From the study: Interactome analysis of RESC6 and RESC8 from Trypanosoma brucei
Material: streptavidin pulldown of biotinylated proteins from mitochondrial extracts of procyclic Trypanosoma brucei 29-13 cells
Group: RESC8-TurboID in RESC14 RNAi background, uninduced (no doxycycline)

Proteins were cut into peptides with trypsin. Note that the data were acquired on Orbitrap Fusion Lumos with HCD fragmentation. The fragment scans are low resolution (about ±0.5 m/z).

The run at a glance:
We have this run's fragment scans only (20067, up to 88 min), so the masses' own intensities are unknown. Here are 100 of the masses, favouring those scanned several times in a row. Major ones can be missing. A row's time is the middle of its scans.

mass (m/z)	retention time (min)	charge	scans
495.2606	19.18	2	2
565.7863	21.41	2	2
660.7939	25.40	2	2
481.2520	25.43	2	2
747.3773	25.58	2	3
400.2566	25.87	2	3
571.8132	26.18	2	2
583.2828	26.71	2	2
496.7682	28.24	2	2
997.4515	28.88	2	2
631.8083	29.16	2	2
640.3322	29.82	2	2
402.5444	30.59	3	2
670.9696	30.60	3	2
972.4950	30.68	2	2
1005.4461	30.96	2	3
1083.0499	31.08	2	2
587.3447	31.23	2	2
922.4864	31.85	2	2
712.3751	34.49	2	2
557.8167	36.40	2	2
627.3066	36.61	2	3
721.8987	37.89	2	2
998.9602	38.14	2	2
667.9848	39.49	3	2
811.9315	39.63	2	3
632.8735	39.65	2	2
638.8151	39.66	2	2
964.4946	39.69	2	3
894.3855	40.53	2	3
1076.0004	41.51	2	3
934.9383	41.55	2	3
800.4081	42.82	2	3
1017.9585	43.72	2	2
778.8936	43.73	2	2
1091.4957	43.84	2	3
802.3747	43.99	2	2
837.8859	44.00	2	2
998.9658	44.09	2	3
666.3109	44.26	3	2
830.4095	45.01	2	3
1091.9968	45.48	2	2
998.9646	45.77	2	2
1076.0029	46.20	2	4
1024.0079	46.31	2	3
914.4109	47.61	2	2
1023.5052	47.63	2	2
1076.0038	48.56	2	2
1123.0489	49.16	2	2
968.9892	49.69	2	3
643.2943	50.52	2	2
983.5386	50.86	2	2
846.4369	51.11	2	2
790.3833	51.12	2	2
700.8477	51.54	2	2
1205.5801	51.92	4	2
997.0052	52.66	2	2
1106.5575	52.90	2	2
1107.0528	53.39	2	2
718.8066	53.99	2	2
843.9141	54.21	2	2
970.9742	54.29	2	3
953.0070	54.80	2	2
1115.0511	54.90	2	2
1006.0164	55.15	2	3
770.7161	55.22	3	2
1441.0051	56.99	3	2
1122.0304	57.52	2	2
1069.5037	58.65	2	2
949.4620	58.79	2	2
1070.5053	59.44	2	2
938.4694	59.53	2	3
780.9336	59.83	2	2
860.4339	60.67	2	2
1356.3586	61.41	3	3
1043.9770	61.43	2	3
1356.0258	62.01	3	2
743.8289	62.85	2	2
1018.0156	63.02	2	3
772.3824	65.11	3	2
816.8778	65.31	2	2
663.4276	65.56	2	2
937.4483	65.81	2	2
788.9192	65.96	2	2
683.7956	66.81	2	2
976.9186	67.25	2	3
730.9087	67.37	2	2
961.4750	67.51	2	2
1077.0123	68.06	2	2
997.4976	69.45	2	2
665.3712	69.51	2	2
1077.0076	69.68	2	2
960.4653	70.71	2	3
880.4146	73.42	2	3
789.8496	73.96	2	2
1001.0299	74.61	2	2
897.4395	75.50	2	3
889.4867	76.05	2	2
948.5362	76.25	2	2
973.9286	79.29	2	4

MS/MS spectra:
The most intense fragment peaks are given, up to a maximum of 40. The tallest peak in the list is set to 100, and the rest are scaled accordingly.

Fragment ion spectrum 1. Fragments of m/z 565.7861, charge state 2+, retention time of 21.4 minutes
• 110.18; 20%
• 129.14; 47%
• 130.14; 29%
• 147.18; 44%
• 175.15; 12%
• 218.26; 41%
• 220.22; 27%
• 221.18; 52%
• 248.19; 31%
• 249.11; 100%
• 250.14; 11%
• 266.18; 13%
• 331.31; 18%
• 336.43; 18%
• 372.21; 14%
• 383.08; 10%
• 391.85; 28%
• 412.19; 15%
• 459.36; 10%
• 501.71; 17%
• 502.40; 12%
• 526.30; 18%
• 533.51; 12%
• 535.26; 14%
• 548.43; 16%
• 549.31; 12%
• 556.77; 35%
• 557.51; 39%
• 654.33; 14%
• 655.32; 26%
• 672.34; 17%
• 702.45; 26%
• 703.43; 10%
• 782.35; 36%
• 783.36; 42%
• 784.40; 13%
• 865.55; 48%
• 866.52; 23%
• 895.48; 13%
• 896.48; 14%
Candidate: QHYNEQLAK
Match probability: 0.99
Fragment matches:
  110.18 Imm-H
  129.14 y1-H2O
  147.18 y1
  218.26 y2
  248.19 b2-H2O
  249.11 b2-NH3
  266.18 b2
  331.31 y3
  412.19 b3-NH3
  459.36 y4
  501.71 y8++
  526.30 b4-NH3
  556.77 precursor-H2O++
  654.33 b5-H2O
  655.32 b5-NH3
  672.34 b5
  702.45 y6
  703.43 y6 iso1
  782.35 b6-H2O
  783.36 b6-NH3
  784.40 b6-NH3 iso1
  865.55 y7
  866.52 y7 iso1
  895.48 b7-H2O
  896.48 b7-NH3

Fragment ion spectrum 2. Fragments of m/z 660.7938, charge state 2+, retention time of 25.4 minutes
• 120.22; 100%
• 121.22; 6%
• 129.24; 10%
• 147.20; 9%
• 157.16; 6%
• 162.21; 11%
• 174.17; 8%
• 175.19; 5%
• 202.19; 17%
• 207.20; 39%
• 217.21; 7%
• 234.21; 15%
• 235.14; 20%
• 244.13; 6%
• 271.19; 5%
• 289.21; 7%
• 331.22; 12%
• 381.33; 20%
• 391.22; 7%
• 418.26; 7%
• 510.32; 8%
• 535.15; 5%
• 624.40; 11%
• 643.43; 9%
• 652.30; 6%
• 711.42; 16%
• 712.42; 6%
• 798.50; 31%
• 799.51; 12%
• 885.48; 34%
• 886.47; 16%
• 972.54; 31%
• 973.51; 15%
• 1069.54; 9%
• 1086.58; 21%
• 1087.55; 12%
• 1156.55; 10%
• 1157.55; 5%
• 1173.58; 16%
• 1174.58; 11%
Candidate: FSNSSSSNEFSK
Match probability: 0.99
Fragment matches:
  129.24 y1-H2O
  147.20 y1
  207.20 a2
  234.21 y2
  235.14 b2
  331.22 b3-H2O
  381.33 y3
  418.26 b4-H2O
  510.32 y4
  624.40 y5
  711.42 y6
  712.42 y6 iso1
  798.50 y7
  799.51 y7 iso1
  885.48 y8
  886.47 y8 iso1
  972.54 y9
  973.51 y9 iso1
  1069.54 b10-H2O or y10-NH3
  1086.58 y10
  1087.55 b10
  1156.55 b11-H2O or y11-NH3
  1173.58 y11
  1174.58 b11

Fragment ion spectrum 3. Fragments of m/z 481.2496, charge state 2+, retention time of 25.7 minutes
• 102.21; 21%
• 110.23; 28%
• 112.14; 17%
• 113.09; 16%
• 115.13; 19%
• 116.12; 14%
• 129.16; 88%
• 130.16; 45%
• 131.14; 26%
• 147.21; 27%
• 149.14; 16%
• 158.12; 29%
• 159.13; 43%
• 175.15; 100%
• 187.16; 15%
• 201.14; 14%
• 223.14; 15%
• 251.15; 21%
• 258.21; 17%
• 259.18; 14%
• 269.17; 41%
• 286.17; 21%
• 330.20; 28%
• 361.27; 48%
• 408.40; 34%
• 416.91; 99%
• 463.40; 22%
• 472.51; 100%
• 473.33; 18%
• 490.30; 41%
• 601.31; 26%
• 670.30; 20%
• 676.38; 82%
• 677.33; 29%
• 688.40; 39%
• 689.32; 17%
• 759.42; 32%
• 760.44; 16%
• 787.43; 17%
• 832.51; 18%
Candidate: ERWESVR
Match probability: 0.99
Fragment matches:
  102.21 a1
  158.12 y1-NH3
  159.13 Imm-W
  175.15 y1
  258.21 a2
  269.17 b2-NH3
  286.17 b2
  361.27 y3
  416.91 y6++
  472.51 precursor-H2O++
  490.30 y4
  601.31 b4
  670.30 b5-H2O
  676.38 y5
  677.33 y5 iso1
  688.40 b5
  689.32 b5 iso1
  787.43 b6
  832.51 y6

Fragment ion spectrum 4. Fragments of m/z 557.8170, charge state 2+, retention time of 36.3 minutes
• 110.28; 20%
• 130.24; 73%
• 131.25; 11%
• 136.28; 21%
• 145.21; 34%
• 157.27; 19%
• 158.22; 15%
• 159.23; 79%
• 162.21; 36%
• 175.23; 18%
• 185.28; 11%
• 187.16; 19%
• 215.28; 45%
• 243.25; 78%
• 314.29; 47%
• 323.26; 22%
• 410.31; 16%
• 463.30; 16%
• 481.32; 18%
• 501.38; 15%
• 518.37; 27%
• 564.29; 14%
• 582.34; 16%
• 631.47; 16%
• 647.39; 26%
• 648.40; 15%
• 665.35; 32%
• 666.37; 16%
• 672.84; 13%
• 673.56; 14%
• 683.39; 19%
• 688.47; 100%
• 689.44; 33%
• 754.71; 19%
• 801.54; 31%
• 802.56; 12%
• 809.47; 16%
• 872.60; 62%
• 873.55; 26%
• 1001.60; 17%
Candidate: IEAIGITNQR
Match probability: 0.99
Fragment matches:
  157.27 y1-H2O
  175.23 y1
  215.28 a2
  243.25 b2
  314.29 b3
  410.31 b4-NH3
  501.38 y9++ or y4-NH3
  518.37 y4
  631.47 y5
  688.47 y6
  689.44 y6 iso1
  801.54 y7
  802.56 y7 iso1
  872.60 y8
  873.55 y8 iso1
  1001.60 y9

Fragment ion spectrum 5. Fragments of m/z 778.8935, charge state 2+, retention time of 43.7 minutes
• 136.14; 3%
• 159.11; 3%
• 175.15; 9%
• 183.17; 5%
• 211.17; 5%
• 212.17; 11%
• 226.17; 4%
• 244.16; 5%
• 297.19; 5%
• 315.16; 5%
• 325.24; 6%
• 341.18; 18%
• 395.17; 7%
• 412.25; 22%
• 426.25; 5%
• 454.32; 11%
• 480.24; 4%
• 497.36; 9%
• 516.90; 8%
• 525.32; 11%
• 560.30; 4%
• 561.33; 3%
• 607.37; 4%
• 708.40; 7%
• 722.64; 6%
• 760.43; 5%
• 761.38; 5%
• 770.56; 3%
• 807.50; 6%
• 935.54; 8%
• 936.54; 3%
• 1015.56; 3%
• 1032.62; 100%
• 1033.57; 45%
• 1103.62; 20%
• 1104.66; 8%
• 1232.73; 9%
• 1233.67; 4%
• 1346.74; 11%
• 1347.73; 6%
Candidate: LPNEAPGAVSSMVER
Match probability: 0.99
Fragment matches:
  175.15 y1
  183.17 a2
  211.17 b2
  297.19 a3
  325.24 b3
  426.25 a4
  454.32 b4
  497.36 a5
  516.90 y10++
  525.32 b5
  708.40 y6
  807.50 y7
  935.54 y9
  936.54 b10
  1015.56 y10-NH3
  1032.62 y10
  1033.57 y10 iso1
  1103.62 y11
  1104.66 y11 iso1
  1232.73 y12
  1233.67 y12 iso1
  1346.74 y13
  1347.73 y13 iso1

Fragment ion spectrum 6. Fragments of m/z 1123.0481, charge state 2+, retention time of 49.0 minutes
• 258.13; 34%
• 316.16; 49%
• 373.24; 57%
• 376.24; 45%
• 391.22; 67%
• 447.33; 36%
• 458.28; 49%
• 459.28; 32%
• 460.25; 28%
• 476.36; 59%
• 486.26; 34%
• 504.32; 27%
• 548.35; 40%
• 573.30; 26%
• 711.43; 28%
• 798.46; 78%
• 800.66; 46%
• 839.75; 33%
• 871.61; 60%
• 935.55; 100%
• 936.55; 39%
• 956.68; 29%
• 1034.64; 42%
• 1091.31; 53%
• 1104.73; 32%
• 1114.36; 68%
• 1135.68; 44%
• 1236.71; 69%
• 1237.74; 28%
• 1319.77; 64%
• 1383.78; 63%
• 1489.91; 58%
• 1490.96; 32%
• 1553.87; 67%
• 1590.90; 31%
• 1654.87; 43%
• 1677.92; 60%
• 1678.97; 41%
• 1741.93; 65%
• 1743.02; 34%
Candidate: EGFGISTGLM(+15.99)TTVHSYTATQK
Match probability: 0.99
Fragment matches:
  316.16 b3-H2O
  373.24 b4-H2O
  376.24 y3
  391.22 b4
  447.33 y4
  476.36 a5
  486.26 b5-H2O
  504.32 b5
  548.35 y5
  573.30 b6-H2O
  711.43 y6
  798.46 y7
  871.61 y16++
  935.55 y8
  936.55 y8 iso1
  956.68 y18++
  1034.64 y9
  1114.36 precursor-H2O++
  1135.68 y10
  1236.71 y11
  1237.74 y11 iso1
  1383.78 y12
  1553.87 y14
  1654.87 y15
  1741.93 y16
  1743.02 y16 iso1

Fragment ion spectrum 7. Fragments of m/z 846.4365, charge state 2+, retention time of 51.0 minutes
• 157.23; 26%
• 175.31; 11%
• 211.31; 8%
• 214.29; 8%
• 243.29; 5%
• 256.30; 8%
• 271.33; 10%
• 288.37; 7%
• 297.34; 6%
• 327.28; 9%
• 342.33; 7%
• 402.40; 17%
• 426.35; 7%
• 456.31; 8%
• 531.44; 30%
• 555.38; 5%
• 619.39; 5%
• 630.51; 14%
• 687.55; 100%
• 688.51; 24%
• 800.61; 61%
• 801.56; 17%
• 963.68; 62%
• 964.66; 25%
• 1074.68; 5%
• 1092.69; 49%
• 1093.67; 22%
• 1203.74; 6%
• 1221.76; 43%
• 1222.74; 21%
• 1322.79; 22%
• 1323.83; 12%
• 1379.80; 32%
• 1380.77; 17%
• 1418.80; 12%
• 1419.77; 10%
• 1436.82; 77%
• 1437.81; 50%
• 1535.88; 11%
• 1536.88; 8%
Candidate: GVVGGTEEYLGVENLR
Match probability: 0.99
Fragment matches:
  157.23 b2
  175.31 y1
  256.30 b3
  271.33 y2-NH3
  288.37 y2
  342.33 a5
  402.40 y3
  531.44 y4
  630.51 y5
  687.55 y6
  688.51 y6 iso1
  800.61 y7
  801.56 y7 iso1
  963.68 y8
  964.66 y8 iso1
  1074.68 y9-H2O
  1092.69 y9
  1093.67 y9 iso1
  1203.74 y10-H2O
  1221.76 y10
  1222.74 y10 iso1
  1322.79 y11
  1323.83 y11 iso1
  1379.80 y12
  1380.77 y12 iso1
  1418.80 y13-H2O
  1436.82 y13
  1437.81 y13 iso1
  1535.88 y14
  1536.88 y14 iso1

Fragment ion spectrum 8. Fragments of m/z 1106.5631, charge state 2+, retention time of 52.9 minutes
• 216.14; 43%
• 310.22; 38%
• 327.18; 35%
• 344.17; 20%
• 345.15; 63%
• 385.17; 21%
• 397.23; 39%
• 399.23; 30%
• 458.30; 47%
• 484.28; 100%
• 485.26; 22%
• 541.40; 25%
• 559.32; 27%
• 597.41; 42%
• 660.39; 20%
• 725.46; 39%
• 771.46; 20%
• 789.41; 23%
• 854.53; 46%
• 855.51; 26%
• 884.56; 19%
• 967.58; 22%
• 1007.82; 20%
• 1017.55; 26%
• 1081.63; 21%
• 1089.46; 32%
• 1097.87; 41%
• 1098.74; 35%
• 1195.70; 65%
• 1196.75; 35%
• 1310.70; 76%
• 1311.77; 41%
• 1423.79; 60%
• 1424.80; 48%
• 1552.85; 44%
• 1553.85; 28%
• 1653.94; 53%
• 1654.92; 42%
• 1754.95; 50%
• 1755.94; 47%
Candidate: SKELTTEIDNNIEQISSYK
Match probability: 0.99
Fragment matches:
  216.14 b2
  310.22 y2
  327.18 b3-H2O
  345.15 b3
  397.23 y3
  458.30 b4
  484.28 y4
  485.26 y4 iso1
  541.40 b5-H2O
  559.32 b5
  597.41 y5
  660.39 b6
  725.46 y6
  771.46 b7-H2O
  789.41 b7
  854.53 y7
  855.51 y7 iso1
  884.56 b8-H2O
  967.58 y8
  1017.55 b9
  1081.63 y9
  1097.87 precursor-H2O++
  1195.70 y10
  1196.75 y10 iso1
  1310.70 y11
  1311.77 y11 iso1
  1423.79 y12
  1424.80 y12 iso1
  1552.85 y13
  1553.85 y13 iso1
  1653.94 y14
  1654.92 y14 iso1
  1754.95 y15
  1755.94 y15 iso1

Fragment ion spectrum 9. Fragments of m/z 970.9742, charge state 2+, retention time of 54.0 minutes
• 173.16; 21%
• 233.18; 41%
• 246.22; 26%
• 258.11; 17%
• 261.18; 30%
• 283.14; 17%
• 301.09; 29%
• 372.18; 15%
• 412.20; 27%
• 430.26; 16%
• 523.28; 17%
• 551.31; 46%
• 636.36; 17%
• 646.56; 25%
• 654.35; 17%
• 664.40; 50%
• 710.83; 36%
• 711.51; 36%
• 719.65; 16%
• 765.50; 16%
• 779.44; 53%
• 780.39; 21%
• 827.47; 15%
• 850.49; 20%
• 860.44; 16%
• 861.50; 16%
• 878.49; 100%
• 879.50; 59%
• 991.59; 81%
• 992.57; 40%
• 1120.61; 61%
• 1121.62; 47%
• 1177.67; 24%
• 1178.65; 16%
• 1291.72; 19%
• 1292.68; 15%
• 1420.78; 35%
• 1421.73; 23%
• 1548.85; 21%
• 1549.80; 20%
Candidate: LGEHNIDVLEGNEQFIN
Match probability: 0.99
Fragment matches:
  246.22 y2
  523.28 a5
  551.31 b5
  636.36 a6
  646.56 b12++ or b6-H2O
  664.40 b6
  710.83 b13++
  779.44 b7
  780.39 b7 iso1
  850.49 a8
  860.44 b8-H2O
  878.49 b8
  879.50 b8 iso1
  991.59 b9
  992.57 b9 iso1
  1120.61 b10
  1121.62 b10 iso1
  1177.67 b11
  1178.65 b11 iso1
  1291.72 b12
  1292.68 b12 iso1
  1420.78 b13
  1421.73 b13 iso1
  1548.85 b14
  1549.80 b14 iso1

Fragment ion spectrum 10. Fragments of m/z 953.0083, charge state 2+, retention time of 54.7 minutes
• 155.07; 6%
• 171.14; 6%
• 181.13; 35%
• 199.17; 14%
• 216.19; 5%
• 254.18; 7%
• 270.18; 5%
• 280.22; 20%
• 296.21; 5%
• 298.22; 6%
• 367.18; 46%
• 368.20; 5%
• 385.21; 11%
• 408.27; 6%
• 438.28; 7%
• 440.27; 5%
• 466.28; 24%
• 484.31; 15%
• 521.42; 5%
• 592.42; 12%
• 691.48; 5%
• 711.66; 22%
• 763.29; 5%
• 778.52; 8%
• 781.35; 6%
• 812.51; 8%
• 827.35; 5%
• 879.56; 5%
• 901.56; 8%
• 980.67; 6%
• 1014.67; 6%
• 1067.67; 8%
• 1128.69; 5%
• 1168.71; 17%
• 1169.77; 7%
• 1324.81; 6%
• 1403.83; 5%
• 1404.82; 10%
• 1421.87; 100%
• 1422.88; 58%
Candidate: ADPTVPGVTSTTSVALNFK
Match probability: 0.99
Fragment matches:
  367.18 b4-H2O
  385.21 b4
  408.27 y3
  466.28 b5-H2O
  484.31 b5
  521.42 y4
  592.42 y5
  691.48 y6
  711.66 y14++
  778.52 y7
  879.56 y8
  980.67 y9
  1067.67 y10
  1168.71 y11
  1169.77 y11 iso1
  1324.81 y13
  1403.83 y14-H2O
  1404.82 y14-NH3
  1421.87 y14
  1422.88 y14 iso1

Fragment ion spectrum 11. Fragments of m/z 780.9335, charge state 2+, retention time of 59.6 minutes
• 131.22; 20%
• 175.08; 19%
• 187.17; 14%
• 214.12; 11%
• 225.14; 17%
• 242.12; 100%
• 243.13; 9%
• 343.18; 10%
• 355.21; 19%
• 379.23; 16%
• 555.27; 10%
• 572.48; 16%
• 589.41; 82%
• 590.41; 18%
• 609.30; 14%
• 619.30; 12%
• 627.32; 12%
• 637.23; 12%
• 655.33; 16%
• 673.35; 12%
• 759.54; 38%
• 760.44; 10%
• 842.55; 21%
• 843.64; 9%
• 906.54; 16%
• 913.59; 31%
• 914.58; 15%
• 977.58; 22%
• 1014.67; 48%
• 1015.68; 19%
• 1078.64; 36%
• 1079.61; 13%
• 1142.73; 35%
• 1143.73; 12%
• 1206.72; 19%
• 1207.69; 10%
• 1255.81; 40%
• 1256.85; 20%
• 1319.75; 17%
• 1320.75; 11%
Candidate: LQLQTAM(+15.99)GLPLGFR
Match probability: 0.99
Fragment matches:
  175.08 y1
  214.12 a2
  225.14 b2-NH3
  242.12 b2
  355.21 b3
  379.23 y3
  589.41 y5
  590.41 y5 iso1
  655.33 b6
  759.54 y7
  760.44 y7 iso1
  906.54 y8
  977.58 y9
  1078.64 y10
  1079.61 y10 iso1
  1206.72 y11
  1207.69 y11 iso1
  1319.75 y12
  1320.75 y12 iso1

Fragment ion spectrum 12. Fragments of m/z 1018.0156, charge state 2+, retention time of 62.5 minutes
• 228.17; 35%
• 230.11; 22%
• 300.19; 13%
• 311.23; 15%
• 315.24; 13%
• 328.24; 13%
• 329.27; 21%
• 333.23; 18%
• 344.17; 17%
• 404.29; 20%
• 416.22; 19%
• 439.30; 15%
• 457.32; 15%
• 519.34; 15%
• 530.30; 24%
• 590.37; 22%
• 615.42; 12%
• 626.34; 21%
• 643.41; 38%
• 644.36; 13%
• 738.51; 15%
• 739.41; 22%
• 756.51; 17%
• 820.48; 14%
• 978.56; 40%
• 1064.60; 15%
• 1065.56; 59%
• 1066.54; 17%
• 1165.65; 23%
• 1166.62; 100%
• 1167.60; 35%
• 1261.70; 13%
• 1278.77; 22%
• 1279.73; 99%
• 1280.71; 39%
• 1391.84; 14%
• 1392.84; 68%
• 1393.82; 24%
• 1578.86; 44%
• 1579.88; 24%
Candidate: INTQWLLTSGTTEAN(+0.98)AWK
Match probability: 0.99
Fragment matches:
  228.17 b2
  311.23 b3-H2O
  315.24 y2-H2O
  329.27 b3
  333.23 y2
  404.29 y3
  439.30 b4-H2O
  457.32 b4
  519.34 y4
  590.37 y5
  615.42 a5
  626.34 b5-NH3
  643.41 b5
  644.36 b5 iso1
  738.51 b6-H2O
  739.41 b6-NH3
  756.51 b6
  820.48 y7
  978.56 y9
  1065.56 y10
  1066.54 y10 iso1
  1166.62 y11
  1167.60 y11 iso1
  1261.70 y12-H2O
  1279.73 y12
  1280.71 y12 iso1
  1392.84 y13
  1393.82 y13 iso1
  1578.86 y14
  1579.88 y14 iso1

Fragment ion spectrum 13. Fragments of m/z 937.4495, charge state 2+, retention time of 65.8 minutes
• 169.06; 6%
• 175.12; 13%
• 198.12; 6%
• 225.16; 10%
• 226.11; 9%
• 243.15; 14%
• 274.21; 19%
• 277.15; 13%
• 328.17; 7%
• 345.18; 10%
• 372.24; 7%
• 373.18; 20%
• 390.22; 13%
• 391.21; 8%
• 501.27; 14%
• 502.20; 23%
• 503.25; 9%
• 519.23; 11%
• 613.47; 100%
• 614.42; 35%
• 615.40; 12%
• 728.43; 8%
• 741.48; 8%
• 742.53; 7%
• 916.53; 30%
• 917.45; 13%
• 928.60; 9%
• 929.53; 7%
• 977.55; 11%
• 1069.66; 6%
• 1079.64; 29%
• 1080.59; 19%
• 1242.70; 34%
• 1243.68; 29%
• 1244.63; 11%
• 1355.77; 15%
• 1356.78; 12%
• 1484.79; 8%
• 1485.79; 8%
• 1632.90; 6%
Candidate: QNFELYYGMDPLEVR
Match probability: 0.99
Fragment matches:
  175.12 y1
  225.16 b2-H2O
  243.15 b2
  274.21 y2
  372.24 b3-H2O
  373.18 b3-NH3
  390.22 b3
  501.27 b4-H2O
  502.20 b4-NH3
  503.25 b4-NH3 iso1
  519.23 b4
  613.47 y5
  614.42 y5 iso1
  728.43 y6
  916.53 y8
  917.45 y8 iso1
  928.60 precursor-H2O++
  1079.64 y9
  1080.59 y9 iso1
  1242.70 y10
  1243.68 y10 iso1
  1355.77 y11
  1356.78 y11 iso1
  1484.79 y12
  1485.79 y12 iso1

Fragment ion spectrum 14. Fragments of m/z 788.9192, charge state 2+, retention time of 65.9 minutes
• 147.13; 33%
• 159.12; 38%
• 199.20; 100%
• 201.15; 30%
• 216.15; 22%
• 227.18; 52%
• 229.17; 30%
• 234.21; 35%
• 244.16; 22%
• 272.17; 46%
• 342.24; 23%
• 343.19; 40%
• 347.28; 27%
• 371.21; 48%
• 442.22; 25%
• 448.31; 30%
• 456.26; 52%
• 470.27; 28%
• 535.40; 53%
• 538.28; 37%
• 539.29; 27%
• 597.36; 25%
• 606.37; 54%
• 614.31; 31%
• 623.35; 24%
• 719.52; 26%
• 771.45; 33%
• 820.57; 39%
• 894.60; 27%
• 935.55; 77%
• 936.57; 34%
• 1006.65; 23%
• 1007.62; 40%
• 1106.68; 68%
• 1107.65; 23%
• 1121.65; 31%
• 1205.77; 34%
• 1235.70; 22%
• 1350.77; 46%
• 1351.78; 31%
Candidate: LLDNWDTLASTLSK
Match probability: 0.99
Fragment matches:
  147.13 y1
  159.12 Imm-W
  199.20 a2
  216.15 y2-H2O
  227.18 b2
  234.21 y2
  342.24 b3
  347.28 y3
  448.31 y4
  456.26 b4
  535.40 y5
  606.37 y6
  719.52 y7
  820.57 y8
  935.55 y9
  936.57 y9 iso1
  1121.65 y10
  1235.70 y11
  1350.77 y12
  1351.78 y12 iso1

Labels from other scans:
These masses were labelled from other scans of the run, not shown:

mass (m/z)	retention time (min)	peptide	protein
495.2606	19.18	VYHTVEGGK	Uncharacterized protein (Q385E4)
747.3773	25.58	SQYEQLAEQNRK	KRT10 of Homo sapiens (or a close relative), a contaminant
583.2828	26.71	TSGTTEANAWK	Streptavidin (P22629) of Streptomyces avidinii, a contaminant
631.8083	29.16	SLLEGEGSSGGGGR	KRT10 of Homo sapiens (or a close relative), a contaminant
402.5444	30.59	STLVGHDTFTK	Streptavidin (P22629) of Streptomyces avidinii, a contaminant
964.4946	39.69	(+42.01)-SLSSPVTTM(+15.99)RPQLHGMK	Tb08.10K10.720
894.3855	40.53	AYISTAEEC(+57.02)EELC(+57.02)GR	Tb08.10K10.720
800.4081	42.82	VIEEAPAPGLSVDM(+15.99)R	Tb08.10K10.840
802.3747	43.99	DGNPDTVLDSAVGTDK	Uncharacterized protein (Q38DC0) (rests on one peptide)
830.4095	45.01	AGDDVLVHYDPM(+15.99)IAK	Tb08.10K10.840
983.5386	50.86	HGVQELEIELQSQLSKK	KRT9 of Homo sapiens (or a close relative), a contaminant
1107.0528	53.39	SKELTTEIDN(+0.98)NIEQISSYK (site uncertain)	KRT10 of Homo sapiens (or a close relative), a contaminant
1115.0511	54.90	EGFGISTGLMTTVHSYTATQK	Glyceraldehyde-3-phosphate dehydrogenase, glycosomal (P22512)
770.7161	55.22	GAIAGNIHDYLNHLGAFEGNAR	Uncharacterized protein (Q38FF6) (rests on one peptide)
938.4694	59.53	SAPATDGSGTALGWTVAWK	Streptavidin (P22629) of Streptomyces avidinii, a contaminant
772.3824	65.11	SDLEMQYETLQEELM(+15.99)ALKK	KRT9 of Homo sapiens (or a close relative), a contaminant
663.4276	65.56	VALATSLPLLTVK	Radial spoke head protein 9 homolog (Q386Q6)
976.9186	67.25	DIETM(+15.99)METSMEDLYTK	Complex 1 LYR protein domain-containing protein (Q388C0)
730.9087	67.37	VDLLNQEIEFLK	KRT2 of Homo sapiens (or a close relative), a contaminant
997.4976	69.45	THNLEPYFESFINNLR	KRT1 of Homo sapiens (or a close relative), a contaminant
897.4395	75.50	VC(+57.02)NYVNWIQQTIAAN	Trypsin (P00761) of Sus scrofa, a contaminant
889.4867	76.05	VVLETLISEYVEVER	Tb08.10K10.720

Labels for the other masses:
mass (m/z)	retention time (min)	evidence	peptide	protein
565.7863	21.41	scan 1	QHYNEQLAK	Prokaryotic-type class I peptide chain release factors domain-containing protein (Q38CG3)
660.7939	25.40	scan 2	FSNSSSSNEFSK	FLG2 of Homo sapiens, a contaminant
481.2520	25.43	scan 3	ERWESVR	Tb08.5H5.480
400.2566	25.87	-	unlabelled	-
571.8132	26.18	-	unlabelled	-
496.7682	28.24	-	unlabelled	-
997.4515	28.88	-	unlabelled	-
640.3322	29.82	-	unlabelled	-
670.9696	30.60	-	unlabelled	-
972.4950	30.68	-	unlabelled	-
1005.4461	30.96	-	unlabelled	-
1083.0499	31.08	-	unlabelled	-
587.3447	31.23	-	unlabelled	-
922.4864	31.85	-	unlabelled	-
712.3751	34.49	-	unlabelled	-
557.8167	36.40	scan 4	IEAIGITNQR	GK
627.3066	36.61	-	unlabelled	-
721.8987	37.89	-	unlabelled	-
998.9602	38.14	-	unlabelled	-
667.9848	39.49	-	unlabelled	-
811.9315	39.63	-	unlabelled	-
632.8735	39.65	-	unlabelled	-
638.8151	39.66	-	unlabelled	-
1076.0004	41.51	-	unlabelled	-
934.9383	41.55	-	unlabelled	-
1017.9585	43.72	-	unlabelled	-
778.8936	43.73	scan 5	LPNEAPGAVSSMVER	Tb08.6H23.40
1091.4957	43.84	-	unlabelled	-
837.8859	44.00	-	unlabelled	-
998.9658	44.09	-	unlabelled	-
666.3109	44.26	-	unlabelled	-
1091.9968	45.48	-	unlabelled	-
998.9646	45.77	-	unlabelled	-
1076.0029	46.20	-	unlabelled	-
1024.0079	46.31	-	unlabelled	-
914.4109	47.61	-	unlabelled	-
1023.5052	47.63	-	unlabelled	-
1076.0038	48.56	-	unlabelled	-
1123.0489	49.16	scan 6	EGFGISTGLM(+15.99)TTVHSYTATQK	Glyceraldehyde-3-phosphate dehydrogenase, glycosomal (P22512)
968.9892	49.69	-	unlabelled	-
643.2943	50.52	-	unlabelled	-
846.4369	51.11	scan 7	GVVGGTEEYLGVENLR	Tb08.10K10.720
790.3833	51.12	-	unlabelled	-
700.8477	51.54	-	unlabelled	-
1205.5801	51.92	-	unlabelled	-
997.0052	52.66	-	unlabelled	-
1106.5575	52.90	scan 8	SKELTTEIDNNIEQISSYK	KRT10 of Homo sapiens (or a close relative), a contaminant
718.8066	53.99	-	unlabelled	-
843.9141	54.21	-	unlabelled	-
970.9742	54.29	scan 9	LGEHNIDVLEGNEQFIN	Trypsin (P00761) of Sus scrofa, a contaminant
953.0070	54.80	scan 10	ADPTVPGVTSTTSVALNFK	28H13.455
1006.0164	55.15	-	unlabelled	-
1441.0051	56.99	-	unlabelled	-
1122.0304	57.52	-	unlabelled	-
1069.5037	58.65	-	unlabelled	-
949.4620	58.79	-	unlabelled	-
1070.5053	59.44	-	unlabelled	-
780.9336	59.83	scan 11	LQLQTAM(+15.99)GLPLGFR	Tb08.10K10.840
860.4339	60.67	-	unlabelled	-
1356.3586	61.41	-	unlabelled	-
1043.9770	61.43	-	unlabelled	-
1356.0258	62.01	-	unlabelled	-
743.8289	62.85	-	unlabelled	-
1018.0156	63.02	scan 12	INTQWLLTSGTTEAN(+0.98)AWK	Streptavidin (P22629) of Streptomyces avidinii, a contaminant
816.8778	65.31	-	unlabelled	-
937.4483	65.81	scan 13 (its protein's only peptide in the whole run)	QNFELYYGMDPLEVR	Rhomboid-like protein (Q38ED9) (rests on one peptide)
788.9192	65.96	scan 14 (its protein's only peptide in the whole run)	LLDNWDTLASTLSK	APOA1 of Bos taurus, a contaminant (rests on one peptide)
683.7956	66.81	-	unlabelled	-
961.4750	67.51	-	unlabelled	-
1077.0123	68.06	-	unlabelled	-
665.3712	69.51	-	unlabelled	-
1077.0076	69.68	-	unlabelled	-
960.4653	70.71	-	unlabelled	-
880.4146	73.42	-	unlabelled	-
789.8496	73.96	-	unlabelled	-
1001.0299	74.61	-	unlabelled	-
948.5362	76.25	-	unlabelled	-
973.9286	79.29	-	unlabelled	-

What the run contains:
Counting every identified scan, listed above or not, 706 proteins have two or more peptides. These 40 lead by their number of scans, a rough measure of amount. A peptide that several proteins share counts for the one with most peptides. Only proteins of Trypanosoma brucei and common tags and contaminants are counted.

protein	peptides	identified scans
Streptavidin (P22629, Streptomyces avidinii), a common contaminant	51	487
Acetyl-CoA carboxylase, putative (Tb08.10K10.720, Q57YR7)	134	239
Keratin, type II cytoskeletal 1 (KRT1, P04264, Homo sapiens), a common contaminant	71	219
Keratin, type I cytoskeletal 10 (KRT10, P13645, Homo sapiens), a common contaminant	54	157
Keratin, type I cytoskeletal 9 (KRT9, P35527, Homo sapiens), a common contaminant	48	121
Keratin, type II cytoskeletal 2 epidermal (KRT2, P35908, Homo sapiens), a common contaminant	49	79
73 kDa paraflagellar rod protein (PFRC, Q26789)	48	76
Tubulin alpha chain (TB927.1.2340, Q4GYY5)	31	75
Tubulin beta chain (TB927.1.2330, Q4GYY6)	29	72
69 kDa paraflagellar rod protein (PFRA, P22225)	48	69
3-methylcrotonyl-CoA carboxylase, putative (Tb08.10K10.840, Q57YQ4)	33	64
Pyruvate, phosphate dikinase (Tb11.02.4150, Q385E1)	40	60
Uncharacterized protein (30M24.380, Q586P5)	46	57
Dynein heavy chain, putative (Tb03.27F10.490, Q57WX6)	55	55
Dynein heavy chain, putative (Tb11.02.0760, Q386I6)	53	55
Uncharacterized protein (Tb11.39.0010, Q386X1)	40	54
Keratin, type II cytoskeletal 5 (KRT5, P13647, Homo sapiens), a common contaminant	35	49
Uncharacterized protein (Tb10.26.0630, Q389K6)	37	47
Glyceraldehyde-3-phosphate dehydrogenase, glycosomal (P22512)	28	45
Uncharacterized protein (Tb08.5H5.480, Q57UJ2)	40	44
Uncharacterized protein (Tb10.389.1160, Q388Z1)	35	44
Albumin (ALB, P02769, Bos taurus), a common contaminant	34	44
Elongation factor 1-alpha 1 (TEF1, P86934)	24	42
Reiske iron-sulfur protein, mitochondrial (Tb09.211.4700, Q38D40)	21	42
Keratin, type I cytoskeletal 14 (KRT14, P02533, Homo sapiens), a common contaminant	30	40
RNA-editing substrate-binding complex 8 protein HEAT repeats domain-containing protein (Tb10.6k15.0150, Q389W4)	26	40
Hornerin (HRNR, Q86YZ3, Homo sapiens), a common contaminant	24	40
phosphoenolpyruvate carboxykinase (ATP) (28H13.455, Q586V2)	28	39
Complex 1 LYR protein domain-containing protein (Tb10.61.1790, Q388C0)	29	37
Trypsin (P00761, Sus scrofa), a common contaminant	18	36
Prokaryotic-type class I peptide chain release factors domain-containing protein (Tb10.70.7440, Q38CG3)	27	35
REH2 DRSM domain-containing protein (Tb03.26J7.370, Q580M1)	28	34
Fructose-bisphosphate aldolase, glycosomal (ALD, P07752)	22	34
Keratin, type II cytoskeletal 6A (KRT6A, P02538, Homo sapiens), a common contaminant	28	33
Kinteoplast poly(A) polymerase complex 1 subunit (Tb11.01.7510, Q381K1)	28	31
Uncharacterized protein (Tb11.47.0024, Q387C7)	24	31
Uncharacterized protein (Tb08.5H5.720, Q57UI2)	28	30
ATP synthase subunit beta, mitochondrial (Tb427.03.1380, Q9GPE9)	21	30
Glycerol kinase, glycosomal (GK, Q9NJP9)	23	29
Flagellum targeting protein kharon1 (Tb10.6k15.1500, Q38A80)	22	29